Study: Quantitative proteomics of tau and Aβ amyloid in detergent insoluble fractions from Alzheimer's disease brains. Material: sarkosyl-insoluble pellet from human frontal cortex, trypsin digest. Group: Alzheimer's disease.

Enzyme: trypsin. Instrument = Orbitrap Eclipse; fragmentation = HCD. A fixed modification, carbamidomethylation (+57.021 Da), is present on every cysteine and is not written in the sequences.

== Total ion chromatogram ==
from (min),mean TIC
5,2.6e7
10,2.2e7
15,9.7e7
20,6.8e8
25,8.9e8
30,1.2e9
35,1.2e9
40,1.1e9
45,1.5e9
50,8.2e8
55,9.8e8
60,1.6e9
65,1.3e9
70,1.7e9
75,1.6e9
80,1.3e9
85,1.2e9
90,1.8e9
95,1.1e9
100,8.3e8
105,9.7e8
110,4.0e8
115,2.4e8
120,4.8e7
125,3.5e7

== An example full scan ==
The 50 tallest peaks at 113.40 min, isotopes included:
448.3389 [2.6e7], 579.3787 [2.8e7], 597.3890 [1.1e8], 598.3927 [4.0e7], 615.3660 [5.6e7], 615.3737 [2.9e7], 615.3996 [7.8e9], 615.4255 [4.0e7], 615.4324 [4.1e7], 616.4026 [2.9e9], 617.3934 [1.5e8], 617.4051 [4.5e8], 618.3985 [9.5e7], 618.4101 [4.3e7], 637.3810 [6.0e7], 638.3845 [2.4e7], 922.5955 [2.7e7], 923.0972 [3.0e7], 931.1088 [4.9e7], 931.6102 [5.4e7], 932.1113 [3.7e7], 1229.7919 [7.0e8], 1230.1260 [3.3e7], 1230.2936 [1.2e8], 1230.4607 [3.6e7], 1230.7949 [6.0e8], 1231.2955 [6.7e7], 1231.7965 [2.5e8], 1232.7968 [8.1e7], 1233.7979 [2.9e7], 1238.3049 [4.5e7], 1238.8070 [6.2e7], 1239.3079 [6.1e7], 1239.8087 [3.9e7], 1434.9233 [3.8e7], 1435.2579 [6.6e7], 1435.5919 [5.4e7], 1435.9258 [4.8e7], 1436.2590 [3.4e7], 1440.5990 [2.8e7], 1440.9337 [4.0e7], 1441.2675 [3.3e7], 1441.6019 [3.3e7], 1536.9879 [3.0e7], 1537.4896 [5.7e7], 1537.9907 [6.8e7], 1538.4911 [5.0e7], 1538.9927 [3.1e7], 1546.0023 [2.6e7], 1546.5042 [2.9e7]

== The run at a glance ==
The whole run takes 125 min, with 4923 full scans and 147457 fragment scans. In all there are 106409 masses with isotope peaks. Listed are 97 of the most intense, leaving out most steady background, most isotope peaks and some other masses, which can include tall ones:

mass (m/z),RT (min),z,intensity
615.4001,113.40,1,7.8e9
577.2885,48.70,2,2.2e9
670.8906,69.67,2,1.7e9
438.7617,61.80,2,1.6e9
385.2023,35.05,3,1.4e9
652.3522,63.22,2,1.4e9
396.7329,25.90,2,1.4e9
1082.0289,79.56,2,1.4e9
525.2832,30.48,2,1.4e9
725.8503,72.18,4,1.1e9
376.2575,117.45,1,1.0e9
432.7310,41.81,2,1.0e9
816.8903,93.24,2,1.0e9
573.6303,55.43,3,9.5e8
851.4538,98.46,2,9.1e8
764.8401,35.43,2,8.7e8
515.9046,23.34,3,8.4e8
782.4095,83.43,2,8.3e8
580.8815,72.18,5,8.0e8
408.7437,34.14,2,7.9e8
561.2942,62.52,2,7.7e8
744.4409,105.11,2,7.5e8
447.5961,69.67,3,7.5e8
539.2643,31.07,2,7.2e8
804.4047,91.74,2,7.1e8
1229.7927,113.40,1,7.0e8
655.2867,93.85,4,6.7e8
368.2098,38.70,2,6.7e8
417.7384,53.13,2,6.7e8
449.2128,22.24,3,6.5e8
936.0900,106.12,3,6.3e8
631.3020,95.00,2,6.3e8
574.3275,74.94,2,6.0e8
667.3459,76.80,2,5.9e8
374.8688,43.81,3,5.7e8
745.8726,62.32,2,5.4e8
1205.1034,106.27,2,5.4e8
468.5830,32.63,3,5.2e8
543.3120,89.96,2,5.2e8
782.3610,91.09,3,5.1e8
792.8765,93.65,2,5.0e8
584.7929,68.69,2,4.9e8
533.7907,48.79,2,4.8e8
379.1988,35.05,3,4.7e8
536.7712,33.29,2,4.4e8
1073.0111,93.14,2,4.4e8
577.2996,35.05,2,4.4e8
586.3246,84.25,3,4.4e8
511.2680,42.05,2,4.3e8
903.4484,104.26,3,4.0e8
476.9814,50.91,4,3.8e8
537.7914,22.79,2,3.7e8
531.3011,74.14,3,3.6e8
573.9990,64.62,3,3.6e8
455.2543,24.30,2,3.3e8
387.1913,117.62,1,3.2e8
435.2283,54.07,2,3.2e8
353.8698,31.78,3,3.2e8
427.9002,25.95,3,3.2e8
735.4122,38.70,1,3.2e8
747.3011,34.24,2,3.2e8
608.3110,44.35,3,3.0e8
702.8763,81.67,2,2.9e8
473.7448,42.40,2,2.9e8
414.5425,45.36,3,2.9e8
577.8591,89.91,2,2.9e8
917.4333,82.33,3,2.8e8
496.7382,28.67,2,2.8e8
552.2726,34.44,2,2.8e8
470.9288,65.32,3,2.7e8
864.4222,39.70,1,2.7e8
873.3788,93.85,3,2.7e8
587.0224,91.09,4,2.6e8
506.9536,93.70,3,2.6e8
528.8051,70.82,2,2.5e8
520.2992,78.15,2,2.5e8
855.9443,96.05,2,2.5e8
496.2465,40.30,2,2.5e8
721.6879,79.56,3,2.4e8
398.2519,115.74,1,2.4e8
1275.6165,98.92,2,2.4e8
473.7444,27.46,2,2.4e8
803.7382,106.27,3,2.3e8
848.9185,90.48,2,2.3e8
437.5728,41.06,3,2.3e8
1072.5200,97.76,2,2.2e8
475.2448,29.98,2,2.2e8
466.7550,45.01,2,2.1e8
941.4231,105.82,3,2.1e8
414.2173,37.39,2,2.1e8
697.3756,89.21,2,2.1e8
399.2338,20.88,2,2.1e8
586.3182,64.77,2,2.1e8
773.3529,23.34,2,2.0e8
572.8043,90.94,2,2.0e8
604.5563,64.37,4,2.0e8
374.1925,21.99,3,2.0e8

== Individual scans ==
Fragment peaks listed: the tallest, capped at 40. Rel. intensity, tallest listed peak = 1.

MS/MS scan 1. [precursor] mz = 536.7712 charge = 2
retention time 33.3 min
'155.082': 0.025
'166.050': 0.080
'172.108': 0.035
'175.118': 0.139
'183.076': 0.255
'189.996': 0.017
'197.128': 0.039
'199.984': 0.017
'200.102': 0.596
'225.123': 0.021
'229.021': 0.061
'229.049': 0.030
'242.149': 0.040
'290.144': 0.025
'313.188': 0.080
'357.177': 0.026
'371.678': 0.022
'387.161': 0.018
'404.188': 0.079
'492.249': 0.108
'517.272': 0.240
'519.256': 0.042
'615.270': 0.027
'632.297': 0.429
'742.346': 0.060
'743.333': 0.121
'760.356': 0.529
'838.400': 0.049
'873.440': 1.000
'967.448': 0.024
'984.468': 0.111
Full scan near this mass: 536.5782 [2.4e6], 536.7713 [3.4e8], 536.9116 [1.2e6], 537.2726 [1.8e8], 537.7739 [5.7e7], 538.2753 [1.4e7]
Possible identities:
* AQLQDLNDR (99%)
Marked peaks:
a2+: 172.11
y1+: 175.12
b2-NH3+: 183.08
b2+: 200.10
int QL: 242.15
y2+: 290.14
b3+: 313.19
int LQD: 357.18
y6-H2O++: 371.68
y3-NH3+: 387.16
y3+: 404.19
y8-H2O++: 492.25
y4+: 517.27
y5-NH3+: 615.27
y5+: 632.30
y6-H2O+: 742.35
y6-NH3+: 743.33
y6+: 760.36
y7+: 873.44
y8-NH3+: 984.47

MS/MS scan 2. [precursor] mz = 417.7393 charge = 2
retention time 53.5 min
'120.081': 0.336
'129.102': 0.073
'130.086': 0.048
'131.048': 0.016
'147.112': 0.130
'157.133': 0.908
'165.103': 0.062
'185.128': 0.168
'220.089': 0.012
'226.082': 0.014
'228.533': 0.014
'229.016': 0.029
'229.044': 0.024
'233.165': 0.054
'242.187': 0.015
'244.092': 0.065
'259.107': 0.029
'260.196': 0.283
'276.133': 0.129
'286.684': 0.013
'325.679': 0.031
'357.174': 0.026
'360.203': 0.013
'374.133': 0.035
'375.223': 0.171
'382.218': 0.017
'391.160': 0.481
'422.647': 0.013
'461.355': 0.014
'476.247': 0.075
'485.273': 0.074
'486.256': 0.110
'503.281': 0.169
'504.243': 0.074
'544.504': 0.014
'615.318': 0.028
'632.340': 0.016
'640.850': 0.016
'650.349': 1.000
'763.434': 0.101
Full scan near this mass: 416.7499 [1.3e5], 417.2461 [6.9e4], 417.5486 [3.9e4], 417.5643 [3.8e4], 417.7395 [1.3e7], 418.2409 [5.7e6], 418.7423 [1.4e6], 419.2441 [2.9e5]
Possible identities:
* ALFQDIK (99%)
Marked peaks:
imm. F: 120.08
y1-H2O+: 129.10
y1-NH3+: 130.09
y1+: 147.11
a2+: 157.13
b2+: 185.13
y2-H2O+: 242.19
int QD: 244.09
y2+: 260.20
int FQ: 276.13
y5++: 325.68
int QDI: 357.17
y3+: 375.22
y6++: 382.22
int FQD: 391.16
y4-H2O+: 485.27
y4-NH3+: 486.26
y4+: 503.28
int LFQD: 504.24
y5-H2O+: 632.34
y5+: 650.35
y6+: 763.43

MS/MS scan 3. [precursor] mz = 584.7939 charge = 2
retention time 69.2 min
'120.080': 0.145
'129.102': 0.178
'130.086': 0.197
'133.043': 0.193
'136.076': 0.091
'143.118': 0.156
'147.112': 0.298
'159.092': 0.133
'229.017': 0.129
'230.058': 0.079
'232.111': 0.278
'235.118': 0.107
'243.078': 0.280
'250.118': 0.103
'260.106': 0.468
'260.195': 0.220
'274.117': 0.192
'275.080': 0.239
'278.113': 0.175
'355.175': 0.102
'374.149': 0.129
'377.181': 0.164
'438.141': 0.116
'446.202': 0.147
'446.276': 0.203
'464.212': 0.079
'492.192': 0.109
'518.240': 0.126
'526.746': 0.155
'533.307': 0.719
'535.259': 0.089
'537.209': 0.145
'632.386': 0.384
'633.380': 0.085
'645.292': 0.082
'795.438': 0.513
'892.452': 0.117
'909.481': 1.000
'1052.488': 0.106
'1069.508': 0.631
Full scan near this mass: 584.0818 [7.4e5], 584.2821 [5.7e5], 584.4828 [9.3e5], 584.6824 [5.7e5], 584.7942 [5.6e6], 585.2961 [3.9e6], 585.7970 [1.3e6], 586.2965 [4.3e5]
Possible identities:
* VCNYVSWIK (99%)
Marked peaks:
y1-H2O+: 129.10
y1-NH3+: 130.09
imm. C(cam): 133.04
imm. Y: 136.08
y1+: 147.11
imm. W: 159.09
a2+: 232.11
int NY-CO: 250.12
b2+: 260.11
y2+: 260.20
int SW: 274.12
int CN: 275.08
int NY: 278.11
b3+: 374.15
int NYV: 377.18
int CNY: 438.14
y3+: 446.28
int NYVS: 464.21
y8-NH3++: 526.75
y4+: 533.31
y8++: 535.26
b4+: 537.21
y6+: 795.44
y7-NH3+: 892.45
y7+: 909.48
y8-NH3+: 1052.49
y8+: 1069.51

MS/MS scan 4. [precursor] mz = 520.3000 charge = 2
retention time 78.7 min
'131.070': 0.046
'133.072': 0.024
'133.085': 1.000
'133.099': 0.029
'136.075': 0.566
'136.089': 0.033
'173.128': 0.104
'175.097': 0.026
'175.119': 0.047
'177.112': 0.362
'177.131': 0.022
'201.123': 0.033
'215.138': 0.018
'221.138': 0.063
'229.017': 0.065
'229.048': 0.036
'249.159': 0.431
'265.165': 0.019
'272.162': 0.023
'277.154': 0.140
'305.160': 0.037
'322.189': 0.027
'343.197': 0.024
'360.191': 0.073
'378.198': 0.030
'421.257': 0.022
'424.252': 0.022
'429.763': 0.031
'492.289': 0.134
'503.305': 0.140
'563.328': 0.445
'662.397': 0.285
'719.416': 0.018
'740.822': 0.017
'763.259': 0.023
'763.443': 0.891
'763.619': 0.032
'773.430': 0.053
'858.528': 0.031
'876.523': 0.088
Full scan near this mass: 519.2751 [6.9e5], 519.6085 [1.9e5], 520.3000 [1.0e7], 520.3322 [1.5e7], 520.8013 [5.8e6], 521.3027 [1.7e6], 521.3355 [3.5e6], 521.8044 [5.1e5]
Possible identities:
* YLTVAAVFR (99%)
Marked peaks:
imm. Y: 136.08
int TV-CO: 173.13
y1+: 175.12
int TV: 201.12
int LT: 215.14
a2+: 249.16
int TVA: 272.16
b2+: 277.15
y2-NH3+: 305.16
y2+: 322.19
int TVAA: 343.20
b3-H2O+: 360.19
b3+: 378.20
y3+: 421.26
y8-H2O++: 429.76
y4+: 492.29
y5+: 563.33
y6+: 662.40
y7+: 763.44
y8-H2O+: 858.53
y8+: 876.52

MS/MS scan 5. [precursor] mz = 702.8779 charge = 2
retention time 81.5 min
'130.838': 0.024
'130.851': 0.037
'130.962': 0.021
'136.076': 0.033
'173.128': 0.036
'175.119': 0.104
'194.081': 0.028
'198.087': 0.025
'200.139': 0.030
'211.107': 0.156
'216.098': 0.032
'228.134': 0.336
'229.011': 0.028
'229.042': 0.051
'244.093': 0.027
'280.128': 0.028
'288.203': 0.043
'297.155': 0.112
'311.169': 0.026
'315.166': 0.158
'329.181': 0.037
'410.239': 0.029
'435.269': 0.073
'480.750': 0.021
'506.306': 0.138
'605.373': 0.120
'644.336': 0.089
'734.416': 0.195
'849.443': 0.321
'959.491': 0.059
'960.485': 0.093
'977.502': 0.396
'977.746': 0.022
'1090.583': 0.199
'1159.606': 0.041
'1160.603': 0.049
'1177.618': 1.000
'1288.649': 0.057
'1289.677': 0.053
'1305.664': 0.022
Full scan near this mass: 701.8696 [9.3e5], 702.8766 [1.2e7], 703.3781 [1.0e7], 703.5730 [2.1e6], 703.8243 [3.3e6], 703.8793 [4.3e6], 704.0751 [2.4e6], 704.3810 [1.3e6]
Possible identities:
* VQSLQDEVAFLR (99%)
Marked peaks:
y1+: 175.12
int QS-H2O: 198.09
a2+: 200.14
b2-NH3+: 211.11
int QS: 216.10
b2+: 228.13
int QD: 244.09
y2+: 288.20
b3-H2O+: 297.16
int QSL-H2O: 311.17
b3+: 315.17
int QSL: 329.18
b4-H2O+: 410.24
y3+: 435.27
y4+: 506.31
y5+: 605.37
y11-H2O++: 644.34
y6+: 734.42
y7+: 849.44
y8-H2O+: 959.49
y8+: 977.50
y9+: 1090.58
y10-H2O+: 1159.61
y10-H2O+ iso1: 1160.60
y10+: 1177.62
y11-NH3+: 1288.65
y11+: 1305.66

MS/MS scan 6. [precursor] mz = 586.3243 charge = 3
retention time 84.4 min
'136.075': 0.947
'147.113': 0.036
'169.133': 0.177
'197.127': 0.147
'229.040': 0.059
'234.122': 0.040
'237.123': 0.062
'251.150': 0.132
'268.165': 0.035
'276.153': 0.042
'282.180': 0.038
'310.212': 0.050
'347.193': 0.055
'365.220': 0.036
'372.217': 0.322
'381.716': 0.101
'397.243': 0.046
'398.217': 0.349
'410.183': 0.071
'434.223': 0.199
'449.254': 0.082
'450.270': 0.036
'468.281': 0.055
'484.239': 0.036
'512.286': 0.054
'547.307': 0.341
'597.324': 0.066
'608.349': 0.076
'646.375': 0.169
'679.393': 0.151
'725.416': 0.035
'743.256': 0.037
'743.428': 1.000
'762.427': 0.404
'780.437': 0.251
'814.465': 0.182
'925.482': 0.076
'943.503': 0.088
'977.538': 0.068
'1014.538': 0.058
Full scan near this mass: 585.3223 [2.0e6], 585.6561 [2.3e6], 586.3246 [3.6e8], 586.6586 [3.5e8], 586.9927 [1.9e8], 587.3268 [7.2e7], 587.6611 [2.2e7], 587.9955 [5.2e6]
Possible identities:
* IHFPLATYAPVISAEK (99%)
Marked peaks:
imm. Y: 136.08
y1+: 147.11
int PV-CO: 169.13
int PV: 197.13
b2+: 251.15
int APV: 268.17
y2+: 276.15
int PLA: 282.18
int PVI: 310.21
y3+: 347.19
y7++: 372.22
b7-H2O++: 381.72
int PVIS: 397.24
b3+: 398.22
y4+: 434.22
int PVISA: 468.28
y5+: 547.31
int PVISAE: 597.32
b5+: 608.35
y6+: 646.38
b6+: 679.39
y7-H2O+: 725.42
y7+: 743.43
b7-H2O+: 762.43
b7+: 780.44
y8+: 814.47
b8-H2O+: 925.48
b8+: 943.50
b9+: 1014.54

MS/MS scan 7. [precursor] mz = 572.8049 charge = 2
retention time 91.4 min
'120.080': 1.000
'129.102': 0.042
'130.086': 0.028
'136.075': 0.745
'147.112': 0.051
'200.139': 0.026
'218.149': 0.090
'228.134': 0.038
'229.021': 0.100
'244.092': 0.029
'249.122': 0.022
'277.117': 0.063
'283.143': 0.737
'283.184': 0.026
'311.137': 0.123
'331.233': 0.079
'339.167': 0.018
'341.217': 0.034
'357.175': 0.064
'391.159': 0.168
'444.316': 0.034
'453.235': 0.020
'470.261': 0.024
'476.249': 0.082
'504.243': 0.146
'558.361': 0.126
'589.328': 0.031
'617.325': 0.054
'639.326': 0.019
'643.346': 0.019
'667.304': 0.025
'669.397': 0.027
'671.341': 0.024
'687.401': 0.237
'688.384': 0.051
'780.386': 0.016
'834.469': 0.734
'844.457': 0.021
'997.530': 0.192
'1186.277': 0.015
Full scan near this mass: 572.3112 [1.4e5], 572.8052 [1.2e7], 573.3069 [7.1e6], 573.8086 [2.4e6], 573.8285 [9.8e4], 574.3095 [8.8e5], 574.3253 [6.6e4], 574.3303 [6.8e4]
Possible identities:
* FYFENLLAK (99%)
Marked peaks:
imm. F: 120.08
y1-H2O+: 129.10
y1-NH3+: 130.09
imm. Y: 136.08
y1+: 147.11
y2-H2O+: 200.14
y2+: 218.15
int NL: 228.13
int EN: 244.09
int FE-CO: 249.12
int FE: 277.12
a2+: 283.14
b2+: 311.14
y3+: 331.23
int ENL-H2O: 339.17
int NLL: 341.22
int ENL: 357.18
int FEN: 391.16
y4+: 444.32
int ENLL: 470.26
int FENL: 504.24
y5+: 558.36
y6-H2O+: 669.40
y6+: 687.40
y7+: 834.47
y8+: 997.53

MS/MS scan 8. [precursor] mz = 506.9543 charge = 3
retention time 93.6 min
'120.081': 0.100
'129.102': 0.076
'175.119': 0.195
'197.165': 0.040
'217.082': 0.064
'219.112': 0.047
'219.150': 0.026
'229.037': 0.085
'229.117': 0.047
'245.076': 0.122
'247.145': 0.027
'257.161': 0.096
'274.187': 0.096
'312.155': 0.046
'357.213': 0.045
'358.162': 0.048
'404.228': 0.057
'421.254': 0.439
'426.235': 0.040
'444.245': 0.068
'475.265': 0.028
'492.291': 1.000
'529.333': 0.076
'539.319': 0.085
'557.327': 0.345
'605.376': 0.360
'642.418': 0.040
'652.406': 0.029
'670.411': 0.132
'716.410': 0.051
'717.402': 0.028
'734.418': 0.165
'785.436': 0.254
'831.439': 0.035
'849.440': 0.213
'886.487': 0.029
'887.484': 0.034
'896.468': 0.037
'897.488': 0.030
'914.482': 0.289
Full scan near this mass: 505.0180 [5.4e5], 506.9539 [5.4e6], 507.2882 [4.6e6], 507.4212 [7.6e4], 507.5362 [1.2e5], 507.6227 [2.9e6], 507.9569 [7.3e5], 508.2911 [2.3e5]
Possible identities:
* KVESLLDELAFVR (99%)
Marked peaks:
imm. F: 120.08
y1+: 175.12
int ES: 217.08
int AF: 219.11
int FV-CO: 219.15
int VE: 229.12
int DE: 245.08
int FV: 247.15
y2-NH3+: 257.16
y2+: 274.19
b3+: 357.21
int LDE: 358.16
y3-NH3+: 404.23
y3+: 421.25
b4-H2O+: 426.24
b4+: 444.25
y4-NH3+: 475.27
y4+: 492.29
a5+: 529.33
b5-H2O+: 539.32
b5+: 557.33
y5+: 605.38
a6+: 642.42
b6-H2O+: 652.41
b6+: 670.41
y6-H2O+: 716.41
y6+: 734.42
b7+: 785.44
y7-H2O+: 831.44
y7+: 849.44
a8+: 886.49
b8-H2O+: 896.47
b8+: 914.48

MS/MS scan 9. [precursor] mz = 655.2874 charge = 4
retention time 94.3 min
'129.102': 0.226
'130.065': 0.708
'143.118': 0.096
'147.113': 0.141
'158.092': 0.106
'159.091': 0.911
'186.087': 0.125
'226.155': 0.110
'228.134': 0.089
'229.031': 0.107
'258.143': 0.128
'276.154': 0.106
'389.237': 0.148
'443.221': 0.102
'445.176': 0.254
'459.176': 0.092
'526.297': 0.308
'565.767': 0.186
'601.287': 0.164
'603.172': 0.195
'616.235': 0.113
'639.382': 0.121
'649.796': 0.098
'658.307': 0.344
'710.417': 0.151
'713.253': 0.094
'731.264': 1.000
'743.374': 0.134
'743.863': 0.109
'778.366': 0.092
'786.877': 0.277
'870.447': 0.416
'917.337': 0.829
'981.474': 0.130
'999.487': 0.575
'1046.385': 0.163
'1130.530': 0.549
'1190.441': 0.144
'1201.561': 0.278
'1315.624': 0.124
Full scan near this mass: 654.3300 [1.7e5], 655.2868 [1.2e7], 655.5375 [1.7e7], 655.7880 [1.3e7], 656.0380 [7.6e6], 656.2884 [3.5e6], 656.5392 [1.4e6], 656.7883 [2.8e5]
Possible identities:
* KPDCDDWESGLNAMECALHLEK (99%)
Marked peaks:
y1-H2O+: 129.10
y1+: 147.11
int NA-CO: 158.09
imm. W: 159.09
int NA: 186.09
b2+: 226.16
int LN: 228.13
y2-H2O+: 258.14
y2+: 276.15
y3+: 389.24
b7++: 459.18
y4+: 526.30
y9++: 565.77
y10++: 601.29
int PDCDD: 603.17
b5+: 616.24
y5+: 639.38
y11-NH3++: 649.80
y11++: 658.31
y6+: 710.42
b6-H2O+: 713.25
b6+: 731.26
y14-NH3++: 778.37
y14++: 786.88
y7+: 870.45
b7+: 917.34
y8-H2O+: 981.47
y8+: 999.49
b8+: 1046.39
y9+: 1130.53
b10+: 1190.44
y10+: 1201.56
y11+: 1315.62

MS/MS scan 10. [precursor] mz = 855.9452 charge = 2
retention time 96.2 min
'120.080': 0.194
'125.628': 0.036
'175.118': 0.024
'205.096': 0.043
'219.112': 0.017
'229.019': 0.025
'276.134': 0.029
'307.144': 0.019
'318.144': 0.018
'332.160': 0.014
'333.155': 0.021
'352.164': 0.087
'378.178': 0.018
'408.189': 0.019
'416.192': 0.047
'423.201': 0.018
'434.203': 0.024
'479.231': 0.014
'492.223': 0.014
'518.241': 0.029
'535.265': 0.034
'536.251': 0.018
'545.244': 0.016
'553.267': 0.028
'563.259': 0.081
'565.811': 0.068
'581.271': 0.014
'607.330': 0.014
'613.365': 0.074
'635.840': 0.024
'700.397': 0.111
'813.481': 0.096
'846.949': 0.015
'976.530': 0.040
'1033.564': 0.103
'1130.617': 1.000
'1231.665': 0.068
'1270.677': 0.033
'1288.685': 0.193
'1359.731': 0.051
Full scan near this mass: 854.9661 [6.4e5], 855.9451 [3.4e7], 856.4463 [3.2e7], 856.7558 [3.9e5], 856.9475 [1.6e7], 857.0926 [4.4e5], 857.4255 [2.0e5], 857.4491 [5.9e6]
Possible identities:
* FGFAGTPGYLSPEVLR (99%)
Marked peaks:
imm. F: 120.08
y1+: 175.12
b2+: 205.10
int FA: 219.11
int GFA: 276.13
int PGY: 318.14
int GFAG: 333.16
b3+: 352.16
b4+: 423.20
b6-H2O+: 563.26
y10++: 565.81
b6+: 581.27
y11-H2O++: 607.33
y5+: 613.37
y12-H2O++: 635.84
y6+: 700.40
y7+: 813.48
y9+: 1033.56
y10+: 1130.62
y11+: 1231.67
y12-H2O+: 1270.68
y12+: 1288.69
y13+: 1359.73

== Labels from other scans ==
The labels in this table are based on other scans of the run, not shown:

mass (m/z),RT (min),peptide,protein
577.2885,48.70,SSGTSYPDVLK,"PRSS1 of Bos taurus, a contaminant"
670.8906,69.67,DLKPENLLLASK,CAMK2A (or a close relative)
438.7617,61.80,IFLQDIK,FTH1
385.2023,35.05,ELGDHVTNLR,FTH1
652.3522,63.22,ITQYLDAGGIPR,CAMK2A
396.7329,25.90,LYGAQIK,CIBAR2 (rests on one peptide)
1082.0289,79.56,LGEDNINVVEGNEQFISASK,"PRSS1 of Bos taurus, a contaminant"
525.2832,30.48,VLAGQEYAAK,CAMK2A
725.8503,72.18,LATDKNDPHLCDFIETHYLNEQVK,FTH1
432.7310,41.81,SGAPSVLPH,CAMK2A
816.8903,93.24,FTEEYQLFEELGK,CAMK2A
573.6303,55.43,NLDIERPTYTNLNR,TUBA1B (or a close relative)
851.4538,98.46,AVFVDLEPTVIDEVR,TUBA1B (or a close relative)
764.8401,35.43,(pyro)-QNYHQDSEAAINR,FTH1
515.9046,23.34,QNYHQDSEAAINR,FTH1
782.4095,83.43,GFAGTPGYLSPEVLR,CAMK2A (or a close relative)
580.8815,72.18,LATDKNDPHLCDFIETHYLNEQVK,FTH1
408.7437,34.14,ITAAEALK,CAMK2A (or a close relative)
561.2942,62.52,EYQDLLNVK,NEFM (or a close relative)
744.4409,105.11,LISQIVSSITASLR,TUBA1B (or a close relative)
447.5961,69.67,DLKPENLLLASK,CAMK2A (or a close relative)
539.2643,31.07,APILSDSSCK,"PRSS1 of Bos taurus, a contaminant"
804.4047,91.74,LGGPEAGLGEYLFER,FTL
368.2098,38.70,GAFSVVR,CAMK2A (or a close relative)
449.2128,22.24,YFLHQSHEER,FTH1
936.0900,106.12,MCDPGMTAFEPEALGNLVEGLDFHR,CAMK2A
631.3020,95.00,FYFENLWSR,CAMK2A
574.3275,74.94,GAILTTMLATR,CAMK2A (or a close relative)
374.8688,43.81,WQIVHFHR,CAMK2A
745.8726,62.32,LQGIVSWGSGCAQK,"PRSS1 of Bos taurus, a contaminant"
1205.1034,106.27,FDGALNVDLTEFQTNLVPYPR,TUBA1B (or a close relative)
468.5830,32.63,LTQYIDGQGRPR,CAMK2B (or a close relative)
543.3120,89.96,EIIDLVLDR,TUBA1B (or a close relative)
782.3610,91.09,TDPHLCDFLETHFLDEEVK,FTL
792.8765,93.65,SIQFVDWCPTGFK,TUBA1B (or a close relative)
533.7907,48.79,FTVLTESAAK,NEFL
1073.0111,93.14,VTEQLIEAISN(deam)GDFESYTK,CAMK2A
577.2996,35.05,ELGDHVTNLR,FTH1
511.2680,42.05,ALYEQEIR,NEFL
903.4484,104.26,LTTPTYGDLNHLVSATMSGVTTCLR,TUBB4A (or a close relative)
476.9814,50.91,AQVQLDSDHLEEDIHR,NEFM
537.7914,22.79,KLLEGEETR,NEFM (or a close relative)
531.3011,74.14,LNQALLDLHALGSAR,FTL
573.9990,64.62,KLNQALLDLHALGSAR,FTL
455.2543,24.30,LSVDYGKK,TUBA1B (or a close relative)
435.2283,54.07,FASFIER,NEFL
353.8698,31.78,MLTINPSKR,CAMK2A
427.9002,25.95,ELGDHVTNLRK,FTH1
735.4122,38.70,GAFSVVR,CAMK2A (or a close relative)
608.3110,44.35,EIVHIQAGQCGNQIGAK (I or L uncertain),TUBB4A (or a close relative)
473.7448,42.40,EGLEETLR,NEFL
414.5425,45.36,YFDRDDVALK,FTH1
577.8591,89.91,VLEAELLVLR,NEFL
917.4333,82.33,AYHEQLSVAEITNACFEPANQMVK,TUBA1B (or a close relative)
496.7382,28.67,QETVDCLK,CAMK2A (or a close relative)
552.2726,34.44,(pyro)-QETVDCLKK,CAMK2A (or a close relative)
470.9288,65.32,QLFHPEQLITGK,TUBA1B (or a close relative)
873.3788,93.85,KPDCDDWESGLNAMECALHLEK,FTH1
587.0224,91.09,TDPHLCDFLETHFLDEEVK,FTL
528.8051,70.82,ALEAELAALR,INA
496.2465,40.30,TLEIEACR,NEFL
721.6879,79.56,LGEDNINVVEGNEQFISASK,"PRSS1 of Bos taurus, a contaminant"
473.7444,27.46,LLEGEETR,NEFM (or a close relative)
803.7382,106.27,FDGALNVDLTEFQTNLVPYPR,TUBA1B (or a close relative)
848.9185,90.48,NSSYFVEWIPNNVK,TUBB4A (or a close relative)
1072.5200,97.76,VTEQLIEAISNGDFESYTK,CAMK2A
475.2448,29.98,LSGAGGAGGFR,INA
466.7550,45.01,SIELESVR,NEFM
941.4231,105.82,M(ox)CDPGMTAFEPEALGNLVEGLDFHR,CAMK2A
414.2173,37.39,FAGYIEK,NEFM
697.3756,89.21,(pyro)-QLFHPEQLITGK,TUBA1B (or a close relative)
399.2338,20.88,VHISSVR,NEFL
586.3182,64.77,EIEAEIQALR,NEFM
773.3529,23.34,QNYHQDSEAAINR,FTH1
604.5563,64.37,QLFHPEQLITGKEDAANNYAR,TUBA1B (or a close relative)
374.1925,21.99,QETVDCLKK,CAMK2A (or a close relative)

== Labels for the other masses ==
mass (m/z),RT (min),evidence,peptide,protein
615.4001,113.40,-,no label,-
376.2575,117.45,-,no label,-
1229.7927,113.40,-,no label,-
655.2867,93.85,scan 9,KPDCDDWESGLNAMECALHLEK,FTH1
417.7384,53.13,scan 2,ALFQDIK,FTL
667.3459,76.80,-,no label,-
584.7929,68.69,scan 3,VCNYVSWIK,"PRSS1 of Bos taurus, a contaminant"
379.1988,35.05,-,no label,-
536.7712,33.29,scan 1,AQLQDLNDR,NEFL
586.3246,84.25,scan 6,IHFPLATYAPVISAEK,TUBA1B (or a close relative)
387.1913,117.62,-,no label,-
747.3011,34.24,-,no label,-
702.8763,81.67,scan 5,VQSLQDEVAFLR,NEFM
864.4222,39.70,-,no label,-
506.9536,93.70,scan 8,KVESLLDELAFVR,INA
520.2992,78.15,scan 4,YLTVAAVFR,TUBB4A (or a close relative)
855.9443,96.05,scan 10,FGFAGTPGYLSPEVLR,CAMK2A (or a close relative)
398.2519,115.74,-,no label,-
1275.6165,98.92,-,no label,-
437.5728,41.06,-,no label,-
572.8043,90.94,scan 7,FYFENLLAK,CAMK2B

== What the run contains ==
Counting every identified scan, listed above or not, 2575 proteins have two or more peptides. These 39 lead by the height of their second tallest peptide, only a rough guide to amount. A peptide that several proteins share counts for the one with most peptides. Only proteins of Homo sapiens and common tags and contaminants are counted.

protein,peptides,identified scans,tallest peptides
"Ferritin heavy chain (FTH1, P02794)",87,937,2.1e9 1.6e9 1.4e9
"Calcium/calmodulin-dependent protein kinase type II subunit alpha (CAMK2A, Q9UQM7)",136,1390,1.7e9 1.4e9 1.4e9
"Serine protease 1 (PRSS1, P00760, Bos taurus), a common contaminant",54,323,2.2e9 1.4e9 7.4e8
"Tubulin alpha-1B chain (TUBA1B, P68363) (or a close relative)",117,919,9.5e8 9.1e8 7.5e8
"Ferritin light chain (FTL, P02792)",31,331,7.1e8 6.7e8 5.1e8
"Neurofilament light polypeptide (NEFL, P07196)",72,585,4.8e8 4.4e8 4.3e8
"Neurofilament medium polypeptide (NEFM, P07197)",130,710,7.7e8 3.8e8 3.7e8
"Tubulin beta-4A chain (TUBB4A, P04350)",88,869,4.0e8 3.0e8 2.5e8
"Alpha-internexin (INA, Q16352)",54,285,2.6e8 2.5e8 2.2e8
"Calcium/calmodulin-dependent protein kinase type II subunit beta (CAMK2B, Q13554)",73,483,5.2e8 2.0e8 1.7e8
"Tubulin beta-2A chain (TUBB2A, Q13885)",27,229,1.9e8 1.4e8 1.3e8
"Creatine kinase B-type (CKB, P12277)",39,339,1.4e8 1.3e8 1.2e8
"Calcium/calmodulin-dependent protein kinase type II subunit gamma (CAMK2G, Q13555)",28,188,1.2e8 1.2e8 9.2e7
"Tubulin alpha-4A chain (TUBA4A, P68366)",15,47,1.4e8 1.2e8 1.2e8
"Actin, cytoplasmic 2 (ACTG1, P63261)",36,238,1.3e8 1.0e8 9.2e7
"Elongation factor Tu, mitochondrial (TUFM, P49411)",50,236,1.2e8 9.3e7 6.8e7
"Calcium/calmodulin-dependent protein kinase type II subunit delta (CAMK2D, Q13557)",28,163,8.7e7 8.4e7 7.9e7
"Heterogeneous nuclear ribonucleoprotein H2 (HNRNPH2, P55795)",25,172,9.9e7 8.3e7 5.7e7
"Tubulin alpha-1A chain (TUBA1A, Q71U36) (or a close relative)",4,62,1.6e8 7.5e7 1.2e7
"Alpha-S1-casein (CSN1S1, P02662, Bos taurus), a common contaminant",13,65,1.3e8 7.1e7 5.1e7
"Heterogeneous nuclear ribonucleoproteins A2/B1 (HNRNPA2B1, P22626)",44,276,7.8e7 6.9e7 6.8e7
"Glial fibrillary acidic protein (GFAP, P14136)",40,168,6.1e7 5.8e7 5.1e7
"Tubulin beta chain (TUBB, P07437)",8,40,6.4e7 5.6e7 2.7e7
"Neurofilament heavy polypeptide (NEFH, P12036)",54,131,5.9e7 4.9e7 4.7e7
"Major vault protein (MVP, Q14764)",87,293,4.9e7 4.6e7 4.2e7
"Heterogeneous nuclear ribonucleoprotein U (HNRNPU, Q00839)",59,160,4.8e7 4.5e7 4.1e7
"Beta-casein (CSN2, P02666, Bos taurus), a common contaminant",8,21,5.2e7 4.4e7 8.5e6
"Vesicle-fusing ATPase (NSF, P46459)",82,277,5.1e7 4.3e7 4.2e7
"Matrin-3 (MATR3, P43243)",54,157,7.1e7 4.3e7 3.8e7
"Band 4.1-like protein 3 (EPB41L3, Q9Y2J2)",92,287,4.4e7 4.2e7 3.6e7
"Heterogeneous nuclear ribonucleoprotein A0 (HNRNPA0, Q13151)",26,60,4.2e7 3.8e7 2.8e7
"Heterogeneous nuclear ribonucleoprotein M (HNRNPM, P52272)",48,191,3.9e7 3.7e7 2.5e7
"Heat shock 70 kDa protein 12A (HSPA12A, O43301)",61,157,4.0e7 3.7e7 3.2e7
"Elongation factor 1-alpha 1 (EEF1A1, P68104) (or a close relative)",34,114,6.3e7 3.7e7 3.1e7
"Heterogeneous nuclear ribonucleoprotein H3 (HNRNPH3, P31942)",15,64,4.7e7 3.7e7 3.5e7
"Protein kinase C gamma type (PRKCG, P05129)",74,207,5.4e7 3.6e7 3.3e7
"14-3-3 protein gamma (YWHAG, P61981)",24,73,4.4e7 3.6e7 3.4e7
"Glutamine synthetase (GLUL, P15104)",22,62,3.5e7 3.3e7 2.7e7
"Myelin basic protein (MBP, P02686)",13,55,5.3e7 3.1e7 3.0e7

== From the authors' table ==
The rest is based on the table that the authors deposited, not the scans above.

# Proteins in the sarkosyl-insoluble fraction of human Alzheimer's disease frontal cortex (1 to 212 of 2125)

Frontal cortex from people who died with Alzheimer's disease was extracted with the detergent sarkosyl and centrifuged at high speed. This pellets aggregated, detergent-resistant material such as tau and amyloid-β aggregates, while most soluble and membrane proteins are removed. The list describes this aggregate-enriched fraction, not whole brain tissue. Unlike the usual picture of such pellets as filamentous tangles, immuno-electron microscopy in this study found the co-purified amyloid-β and tau together in globular, non-filamentous aggregates. Amyloid-β was identified with an added sequence entry and appears under a non-standard identifier rather than a gene name.

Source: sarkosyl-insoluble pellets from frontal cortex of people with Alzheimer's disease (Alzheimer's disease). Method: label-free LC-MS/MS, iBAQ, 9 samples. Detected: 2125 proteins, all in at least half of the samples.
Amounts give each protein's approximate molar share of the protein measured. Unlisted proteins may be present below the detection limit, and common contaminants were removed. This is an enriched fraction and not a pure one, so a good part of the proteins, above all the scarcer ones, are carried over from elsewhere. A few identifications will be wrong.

| Gene | Accession | Protein name | Abundance (%) | Found in |
| --- | --- | --- | --- | --- |
| FTH1 | P02794 | Ferritin heavy chain | 33 | 9/9 |
| MAPT | P10636 | Microtubule-associated protein tau | 17 | 9/9 |
| FTL | P02792 | Ferritin light chain | 10 | 9/9 |
| AB145a | AB145a |  | 10 | 9/9 |
| RPS27A | P62979 | Ubiquitin-ribosomal protein eS31 fusion protein | 5.6 | 9/9 |
| TUBA1B | P68363 | Tubulin alpha-1B chain | 1.9 | 9/9 |
| CAMK2A | Q9UQM7 | Calcium/calmodulin-dependent protein kinase type II subunit alpha | 1.9 | 9/9 |
| ACTG1 | P63261 | Actin, cytoplasmic 2 | 1.2 | 9/9 |
| TUBB2A | Q13885 | Tubulin beta-2A chain | 0.94 | 9/9 |
| CKB | P12277 | Creatine kinase B-type | 0.92 | 9/9 |
| NOVA1 | P51513 | RNA-binding protein Nova-1 | 0.67 | 8/9 |
| TUBB4A | P04350 | Tubulin beta-4A chain | 0.43 | 9/9 |
| HNRNPA2B1 | P22626 | Heterogeneous nuclear ribonucleoproteins A2/B1 | 0.42 | 9/9 |
| CAMK2B | Q13554 | Calcium/calmodulin-dependent protein kinase type II subunit beta | 0.33 | 9/9 |
| PPIA | P62937 | Peptidyl-prolyl cis-trans isomerase A | 0.26 | 9/9 |
| DPYSL2 | Q16555 | Dihydropyrimidinase-related protein 2 | 0.23 | 9/9 |
| GNB1 | P62873 | Guanine nucleotide-binding protein G(I)/G(S)/G(T) subunit beta-1 | 0.22 | 9/9 |
| STXBP1 | P61764 | Syntaxin-binding protein 1 | 0.19 | 9/9 |
| GAPDH | P04406 | Glyceraldehyde-3-phosphate dehydrogenase | 0.19 | 9/9 |
| MVP | Q14764 | Major vault protein | 0.19 | 9/9 |
| HAPLN2 | Q9GZV7 | Hyaluronan and proteoglycan link protein 2 | 0.18 | 9/9 |
| UCHL1 | P09936 | Ubiquitin carboxyl-terminal hydrolase isozyme L1 | 0.18 | 9/9 |
| MBP | P02686 | Myelin basic protein | 0.17 | 9/9 |
| YWHAG | P61981 | 14-3-3 protein gamma | 0.16 | 9/9 |
| EEF1A1/EEF1A1P5 | P68104 | Elongation factor 1-alpha 1 | 0.15 | 9/9 |
| NEFM | P07197 | Neurofilament medium polypeptide | 0.15 | 9/9 |
| NEFL | P07196 | Neurofilament light polypeptide | 0.15 | 9/9 |
| HNRNPA3 | P51991 | Heterogeneous nuclear ribonucleoprotein A3 | 0.15 | 9/9 |
| CAMK2G | Q13555 | Calcium/calmodulin-dependent protein kinase type II subunit gamma | 0.14 | 9/9 |
| DNM1 | Q05193 | Dynamin-1 | 0.14 | 9/9 |
| CNP | P09543 | 2',3'-cyclic-nucleotide 3'-phosphodiesterase | 0.14 | 9/9 |
| GFAP | P14136 | Glial fibrillary acidic protein | 0.13 | 9/9 |
| HNRNPH2 | P55795 | Heterogeneous nuclear ribonucleoprotein H2 | 0.13 | 9/9 |
| YWHAZ | P63104 | 14-3-3 protein zeta/delta | 0.12 | 9/9 |
| CFL1 | P23528 | Cofilin-1 | 0.12 | 9/9 |
| HNRNPA1/HNRNPA1L2 | P09651 | Heterogeneous nuclear ribonucleoprotein A1 | 0.11 | 9/9 |
| PGAM1 | P18669 | Phosphoglycerate mutase 1 | 0.1 | 9/9 |
| YWHAE | P62258 | 14-3-3 protein epsilon | 0.098 | 9/9 |
| PLP1 | P60201 | Myelin proteolipid protein | 0.098 | 9/9 |
| GNB2 | P62879 | Guanine nucleotide-binding protein G(I)/G(S)/G(T) subunit beta-2 | 0.098 | 9/9 |
| NSF | P46459 | Vesicle-fusing ATPase | 0.097 | 9/9 |
| HSP90AA1 | P07900 | Heat shock protein HSP 90-alpha | 0.097 | 9/9 |
| GLUL | P15104 | Glutamine synthetase | 0.094 | 9/9 |
| GNAO1 | P09471 | Guanine nucleotide-binding protein G(o) subunit alpha | 0.09 | 9/9 |
| HNRNPH3 | P31942 | Heterogeneous nuclear ribonucleoprotein H3 | 0.09 | 9/9 |
| HNRNPU | Q00839 | Heterogeneous nuclear ribonucleoprotein U | 0.089 | 9/9 |
| APOE | P02649 | Apolipoprotein E | 0.089 | 9/9 |
| INA | Q16352 | Alpha-internexin | 0.081 | 9/9 |
| CAMK2D | Q13557 | Calcium/calmodulin-dependent protein kinase type II subunit delta | 0.08 | 9/9 |
| CRYAB | P02511 | Alpha-crystallin B chain | 0.079 | 9/9 |
| ALDOA | P04075 | Fructose-bisphosphate aldolase A | 0.076 | 9/9 |
| HNRNPD | Q14103 | Heterogeneous nuclear ribonucleoprotein D0 | 0.075 | 9/9 |
| EPB41L3 | Q9Y2J2 | Band 4.1-like protein 3 | 0.073 | 9/9 |
| PEBP1 | P30086 | Phosphatidylethanolamine-binding protein 1 | 0.071 | 9/9 |
| PKM | P14618 | Pyruvate kinase PKM | 0.07 | 9/9 |
| MAPRE2 | Q15555 | Microtubule-associated protein RP/EB family member 2 | 0.068 | 9/9 |
| TUBA4A | P68366 | Tubulin alpha-4A chain | 0.066 | 9/9 |
| CSRP1 | P21291 | Cysteine and glycine-rich protein 1 | 0.065 | 9/9 |
| TPI1 | P60174 | Triosephosphate isomerase | 0.065 | 9/9 |
| ENO1 | P06733 | Alpha-enolase | 0.065 | 9/9 |
| MATR3 | P43243 | Matrin-3 | 0.064 | 9/9 |
| PTGES3 | Q15185 | Prostaglandin E synthase 3 | 0.062 | 9/9 |
| SNRPD1 | P62314 | Small nuclear ribonucleoprotein Sm D1 | 0.06 | 9/9 |
| YWHAH | Q04917 | 14-3-3 protein eta | 0.058 | 9/9 |
| ARF3/ARF1 | P61204 | ADP-ribosylation factor 3 | 0.058 | 9/9 |
| HNRNPA0 | Q13151 | Heterogeneous nuclear ribonucleoprotein A0 | 0.057 | 9/9 |
| DYNLL1 | P63167 | Dynein light chain 1, cytoplasmic | 0.057 | 9/9 |
| TUBB | P07437 | Tubulin beta chain | 0.057 | 9/9 |
| LDHB | P07195 | L-lactate dehydrogenase B chain | 0.057 | 9/9 |
| TMSB4X | P62328 | Thymosin beta-4 | 0.057 | 9/9 |
| PRKCB | P05771 | Protein kinase C beta type | 0.057 | 9/9 |
| PRDX1 | Q06830 | Peroxiredoxin-1 | 0.056 | 9/9 |
| PRKCG | P05129 | Protein kinase C gamma type | 0.055 | 9/9 |
| H2AC18/H2AC20/H2AC11/… | Q6FI13 | Histone H2A type 2-A | 0.055 | 9/9 |
| RPL15 | P61313 | Large ribosomal subunit protein eL15 | 0.054 | 9/9 |
| HSPA8 | P11142 | Heat shock cognate 71 kDa protein | 0.053 | 9/9 |
| HSPA12A | O43301 | Heat shock 70 kDa protein 12A | 0.053 | 9/9 |
| THY1 | P04216 | Thy-1 membrane glycoprotein | 0.053 | 9/9 |
| HNRNPC/HNRNPCL1/HNRNPCL3/… | P07910 | Heterogeneous nuclear ribonucleoproteins C1/C2 | 0.053 | 9/9 |
| PFKP | Q01813 | ATP-dependent 6-phosphofructokinase, platelet type | 0.052 | 9/9 |
| TPPP | O94811 | Tubulin polymerization-promoting protein | 0.051 | 9/9 |
| COL25A1 | Q9BXS0 | Collagen alpha-1(XXV) chain | 0.051 | 9/9 |
| H4C1 | P62805 | Histone H4 | 0.051 | 9/9 |
| NAP1L5 | Q96NT1 | Nucleosome assembly protein 1-like 5 | 0.048 | 9/9 |
| GNAI2 | P04899 | Guanine nucleotide-binding protein G(i) subunit alpha-2 | 0.048 | 9/9 |
| ENO2 | P09104 | Gamma-enolase | 0.046 | 9/9 |
| PRDX6 | P30041 | Peroxiredoxin-6 | 0.046 | 9/9 |
| EPB41L1 | Q9H4G0 | Band 4.1-like protein 1 | 0.046 | 9/9 |
| YWHAB | P31946 | 14-3-3 protein beta/alpha | 0.045 | 9/9 |
| ALDOC | P09972 | Fructose-bisphosphate aldolase C | 0.045 | 9/9 |
| BASP1 | P80723 | Brain acid soluble protein 1 | 0.044 | 9/9 |
| H2BC13/H2BC9/H2BC15/… | Q99880 | Histone H2B type 1-L | 0.044 | 9/9 |
| HSP90AB1 | P08238 | Heat shock protein HSP 90-beta | 0.043 | 9/9 |
| USP5 | P45974 | Ubiquitin carboxyl-terminal hydrolase 5 | 0.043 | 9/9 |
| PDXK | O00764 | Pyridoxal kinase | 0.043 | 9/9 |
| WDR1 | O75083 | WD repeat-containing protein 1 | 0.042 | 9/9 |
| HNRNPH1 | P31943 | Heterogeneous nuclear ribonucleoprotein H | 0.042 | 9/9 |
| TARDBP | Q13148 | TAR DNA-binding protein 43 | 0.042 | 9/9 |
| CAMKV | Q8NCB2 | CaM kinase-like vesicle-associated protein | 0.041 | 9/9 |
| SNRPD3 | P62318 | Small nuclear ribonucleoprotein Sm D3 | 0.04 | 9/9 |
| HNRNPK | P61978 | Heterogeneous nuclear ribonucleoprotein K | 0.04 | 9/9 |
| RPL36 | Q9Y3U8 | Large ribosomal subunit protein eL36 | 0.038 | 9/9 |
| CBR1 | P16152 | Carbonyl reductase [NADPH] 1 | 0.037 | 9/9 |
| PCBP1 | Q15365 | Poly(rC)-binding protein 1 | 0.037 | 9/9 |
| TUBA1A | Q71U36 | Tubulin alpha-1A chain | 0.036 | 9/9 |
| SQSTM1 | Q13501 | Sequestosome-1 | 0.035 | 9/9 |
| CNRIP1 | Q96F85 | CB1 cannabinoid receptor-interacting protein 1 | 0.035 | 9/9 |
| H3-3A/H3C1/H3-4/… | P84243 | Histone H3.3 | 0.035 | 9/9 |
| MDH1 | P40925 | Malate dehydrogenase, cytoplasmic | 0.034 | 9/9 |
| RPL7 | P18124 | Large ribosomal subunit protein uL30 | 0.034 | 9/9 |
| HNRNPM | P52272 | Heterogeneous nuclear ribonucleoprotein M | 0.033 | 9/9 |
| SOD1 | P00441 | Superoxide dismutase [Cu-Zn] | 0.032 | 9/9 |
| PSMA7 | O14818 | Proteasome subunit alpha type-7 | 0.032 | 9/9 |
| SNRNP70 | P08621 | U1 small nuclear ribonucleoprotein 70 kDa | 0.032 | 9/9 |
| TUBB8 | Q3ZCM7 | Tubulin beta-8 chain | 0.032 | 7/9 |
| RAC1/RAC3 | P63000 | Ras-related C3 botulinum toxin substrate 1 | 0.032 | 9/9 |
| RPL27 | P61353 | Large ribosomal subunit protein eL27 | 0.031 | 9/9 |
| PHYHIP | Q92561 | Phytanoyl-CoA hydroxylase-interacting protein | 0.031 | 9/9 |
| SYN1 | P17600 | Synapsin-1 | 0.03 | 9/9 |
| TUFM | P49411 | Elongation factor Tu, mitochondrial | 0.03 | 9/9 |
| HNRNPR | O43390 | Heterogeneous nuclear ribonucleoprotein R | 0.03 | 9/9 |
| RAN | P62826 | GTP-binding nuclear protein Ran | 0.029 | 9/9 |
| ARHGDIA | P52565 | Rho GDP-dissociation inhibitor 1 | 0.029 | 9/9 |
| PURA | Q00577 | Transcriptional activator protein Pur-alpha | 0.029 | 8/9 |
| EIF5A/EIF5AL1 | P63241 | Eukaryotic translation initiation factor 5A-1 | 0.029 | 9/9 |
| CALM3/CALM2/CALM1 | P0DP25 | Calmodulin-3 | 0.028 | 9/9 |
| CLU | P10909 | Clusterin | 0.028 | 9/9 |
| MTURN | Q8N3F0 | Maturin | 0.028 | 8/9 |
| GLUD1/GLUD2 | P00367 | Glutamate dehydrogenase 1, mitochondrial | 0.028 | 9/9 |
| PRDX2 | P32119 | Peroxiredoxin-2 | 0.028 | 9/9 |
| CORO1A | P31146 | Coronin-1A | 0.028 | 9/9 |
| PHF24 | Q9UPV7 | PHD finger protein 24 | 0.027 | 9/9 |
| FGB | P02675 | Fibrinogen beta chain | 0.027 | 9/9 |
| PIN1 | Q13526 | Peptidyl-prolyl cis-trans isomerase NIMA-interacting 1 | 0.027 | 9/9 |
| NAPB | Q9H115 | Beta-soluble NSF attachment protein | 0.027 | 9/9 |
| XRCC5 | P13010 | X-ray repair cross-complementing protein 5 | 0.027 | 9/9 |
| GDI1 | P31150 | Rab GDP dissociation inhibitor alpha | 0.027 | 9/9 |
| DSTN | P60981 | Destrin | 0.027 | 9/9 |
| XRCC6 | P12956 | X-ray repair cross-complementing protein 6 | 0.026 | 9/9 |
| GPI | P06744 | Glucose-6-phosphate isomerase | 0.026 | 9/9 |
| FSCN1 | Q16658 | Fascin | 0.026 | 9/9 |
| CA2 | P00918 | Carbonic anhydrase 2 | 0.025 | 9/9 |
| FBXO2 | Q9UK22 | F-box only protein 2 | 0.025 | 9/9 |
| GNAZ | P19086 | Guanine nucleotide-binding protein G(z) subunit alpha | 0.025 | 9/9 |
| PEA15 | Q15121 | Astrocytic phosphoprotein PEA-15 | 0.024 | 9/9 |
| NEFH | P12036 | Neurofilament heavy polypeptide | 0.024 | 9/9 |
| PSMA5 | P28066 | Proteasome subunit alpha type-5 | 0.024 | 9/9 |
| RAB6B | Q9NRW1 | Ras-related protein Rab-6B | 0.024 | 9/9 |
| YWHAQ | P27348 | 14-3-3 protein theta | 0.024 | 9/9 |
| OTUB1 | Q96FW1 | Ubiquitin thioesterase OTUB1 | 0.024 | 9/9 |
| TUBB3 | Q13509 | Tubulin beta-3 chain | 0.023 | 9/9 |
| HNRNPUL2 | Q1KMD3 | Heterogeneous nuclear ribonucleoprotein U-like protein 2 | 0.023 | 9/9 |
| PTGDS | P41222 | Prostaglandin-H2 D-isomerase | 0.023 | 9/9 |
| FGG | P02679 | Fibrinogen gamma chain | 0.023 | 9/9 |
| RAB3A | P20336 | Ras-related protein Rab-3A | 0.023 | 9/9 |
| DDX1 | Q92499 | ATP-dependent RNA helicase DDX1 | 0.022 | 9/9 |
| PFN1 | P07737 | Profilin-1 | 0.022 | 9/9 |
| FLOT1 | O75955 | Flotillin-1 | 0.022 | 9/9 |
| RPS25 | P62851 | Small ribosomal subunit protein eS25 | 0.022 | 5/9 |
| RAB1A | P62820 | Ras-related protein Rab-1A | 0.022 | 9/9 |
| ALB | P02768 | Albumin | 0.022 | 9/9 |
| GSN | P06396 | Gelsolin | 0.022 | 9/9 |
| VIM | P08670 | Vimentin | 0.022 | 9/9 |
| GSTM3 | P21266 | Glutathione S-transferase Mu 3 | 0.022 | 9/9 |
| DBI | P07108 | Acyl-CoA-binding protein | 0.021 | 9/9 |
| SUMO2/SUMO3/SUMO4 | P61956 | Small ubiquitin-related modifier 2 | 0.021 | 8/9 |
| SNAP25 | P60880 | Synaptosomal-associated protein 25 | 0.021 | 9/9 |
| S100A1 | P23297 | Protein S100-A1 | 0.021 | 9/9 |
| VAMP2/VAMP3 | P63027 | Vesicle-associated membrane protein 2 | 0.021 | 9/9 |
| PSMA4 | P25789 | Proteasome subunit alpha type-4 | 0.02 | 9/9 |
| PRDX5 | P30044 | Peroxiredoxin-5, mitochondrial | 0.02 | 9/9 |
| EEF1A2 | Q05639 | Elongation factor 1-alpha 2 | 0.02 | 9/9 |
| PFN2 | P35080 | Profilin-2 | 0.02 | 9/9 |
| SLC12A5 | Q9H2X9 | Solute carrier family 12 member 5 | 0.02 | 9/9 |
| IGKC | P01834 | Immunoglobulin kappa constant | 0.02 | 9/9 |
| PGK1 | P00558 | Phosphoglycerate kinase 1 | 0.019 | 9/9 |
| SNCA | P37840 | Alpha-synuclein | 0.019 | 9/9 |
| NONO | Q15233 | Non-POU domain-containing octamer-binding protein | 0.019 | 9/9 |
| RBM14 | Q96PK6 | RNA-binding protein 14 | 0.019 | 9/9 |
| MAP2 | P11137 | Microtubule-associated protein 2 | 0.019 | 9/9 |
| PSMA6 | P60900 | Proteasome subunit alpha type-6 | 0.019 | 9/9 |
| SPTBN1 | Q01082 | Spectrin beta chain, non-erythrocytic 1 | 0.019 | 9/9 |
| HSPH1 | Q92598 | Heat shock protein 105 kDa | 0.019 | 9/9 |
| SNRPE | P62304 | Small nuclear ribonucleoprotein E | 0.019 | 9/9 |
| FHL1 | Q13642 | Four and a half LIM domains protein 1 | 0.019 | 9/9 |
| DHX9 | Q08211 | ATP-dependent RNA helicase A | 0.019 | 9/9 |
| PSMA1 | P25786 | Proteasome subunit alpha type-1 | 0.019 | 9/9 |
| PLEKHB1 | Q9UF11 | Pleckstrin homology domain-containing family B member 1 | 0.019 | 9/9 |
| SNRPD2 | P62316 | Small nuclear ribonucleoprotein Sm D2 | 0.018 | 9/9 |
| ATP1A3 | P13637 | Sodium/potassium-transporting ATPase subunit alpha-3 | 0.018 | 9/9 |
| SUCLG1 | P53597 | Succinate--CoA ligase [ADP/GDP-forming] subunit alpha, mitochondrial | 0.018 | 9/9 |
| PCBP2 | Q15366 | Poly(rC)-binding protein 2 | 0.018 | 9/9 |
| SYN2 | Q92777 | Synapsin-2 | 0.017 | 9/9 |
| PSMB1 | P20618 | Proteasome subunit beta type-1 | 0.017 | 9/9 |
| PSD3 | Q9NYI0 | PH and SEC7 domain-containing protein 3 | 0.017 | 8/9 |
| AK1 | P00568 | Adenylate kinase isoenzyme 1 | 0.017 | 9/9 |
| SEPTIN7 | Q16181 | Septin-7 | 0.017 | 9/9 |
| MCCC2 | Q9HCC0 | Methylcrotonoyl-CoA carboxylase beta chain, mitochondrial | 0.016 | 8/9 |
| PYGB | P11216 | Glycogen phosphorylase, brain form | 0.016 | 9/9 |
| PSMB4 | P28070 | Proteasome subunit beta type-4 | 0.016 | 9/9 |
| PPP1CB | P62140 | Serine/threonine-protein phosphatase PP1-beta catalytic subunit | 0.016 | 9/9 |
| RPL18 | Q07020 | Large ribosomal subunit protein eL18 | 0.016 | 9/9 |
| PSMB3 | P49720 | Proteasome subunit beta type-3 | 0.016 | 9/9 |
| GSTP1 | P09211 | Glutathione S-transferase P | 0.016 | 9/9 |
| TKT | P29401 | Transketolase | 0.016 | 9/9 |
| ATP5F1A | P25705 | ATP synthase F(1) complex subunit alpha, mitochondrial | 0.016 | 9/9 |
| EIF4A2 | Q14240 | Eukaryotic initiation factor 4A-II | 0.016 | 9/9 |
| STX1B | P61266 | Syntaxin-1B | 0.016 | 9/9 |
| NCL | P19338 | Nucleolin | 0.015 | 9/9 |
| UBA1 | P22314 | Ubiquitin-like modifier-activating enzyme 1 | 0.015 | 9/9 |
| SNX3 | O60493 | Sorting nexin-3 | 0.015 | 8/9 |
| CMPK1 | P30085 | UMP-CMP kinase | 0.015 | 8/9 |

Tau, the amyloid-β entry and ubiquitin (counted under the RPS27A fusion precursor) rank near the top, as expected for pellets rich in aggregated tau and amyloid-β. Both ferritin chains are at the very top, and several hnRNP RNA-binding proteins, CaMKII subunits, neurofilaments and APOE are also prominent, consistent with proteins that co-aggregate or are trapped in insoluble deposits. Values are molar shares of the identified protein in the pellet, not absolute amounts.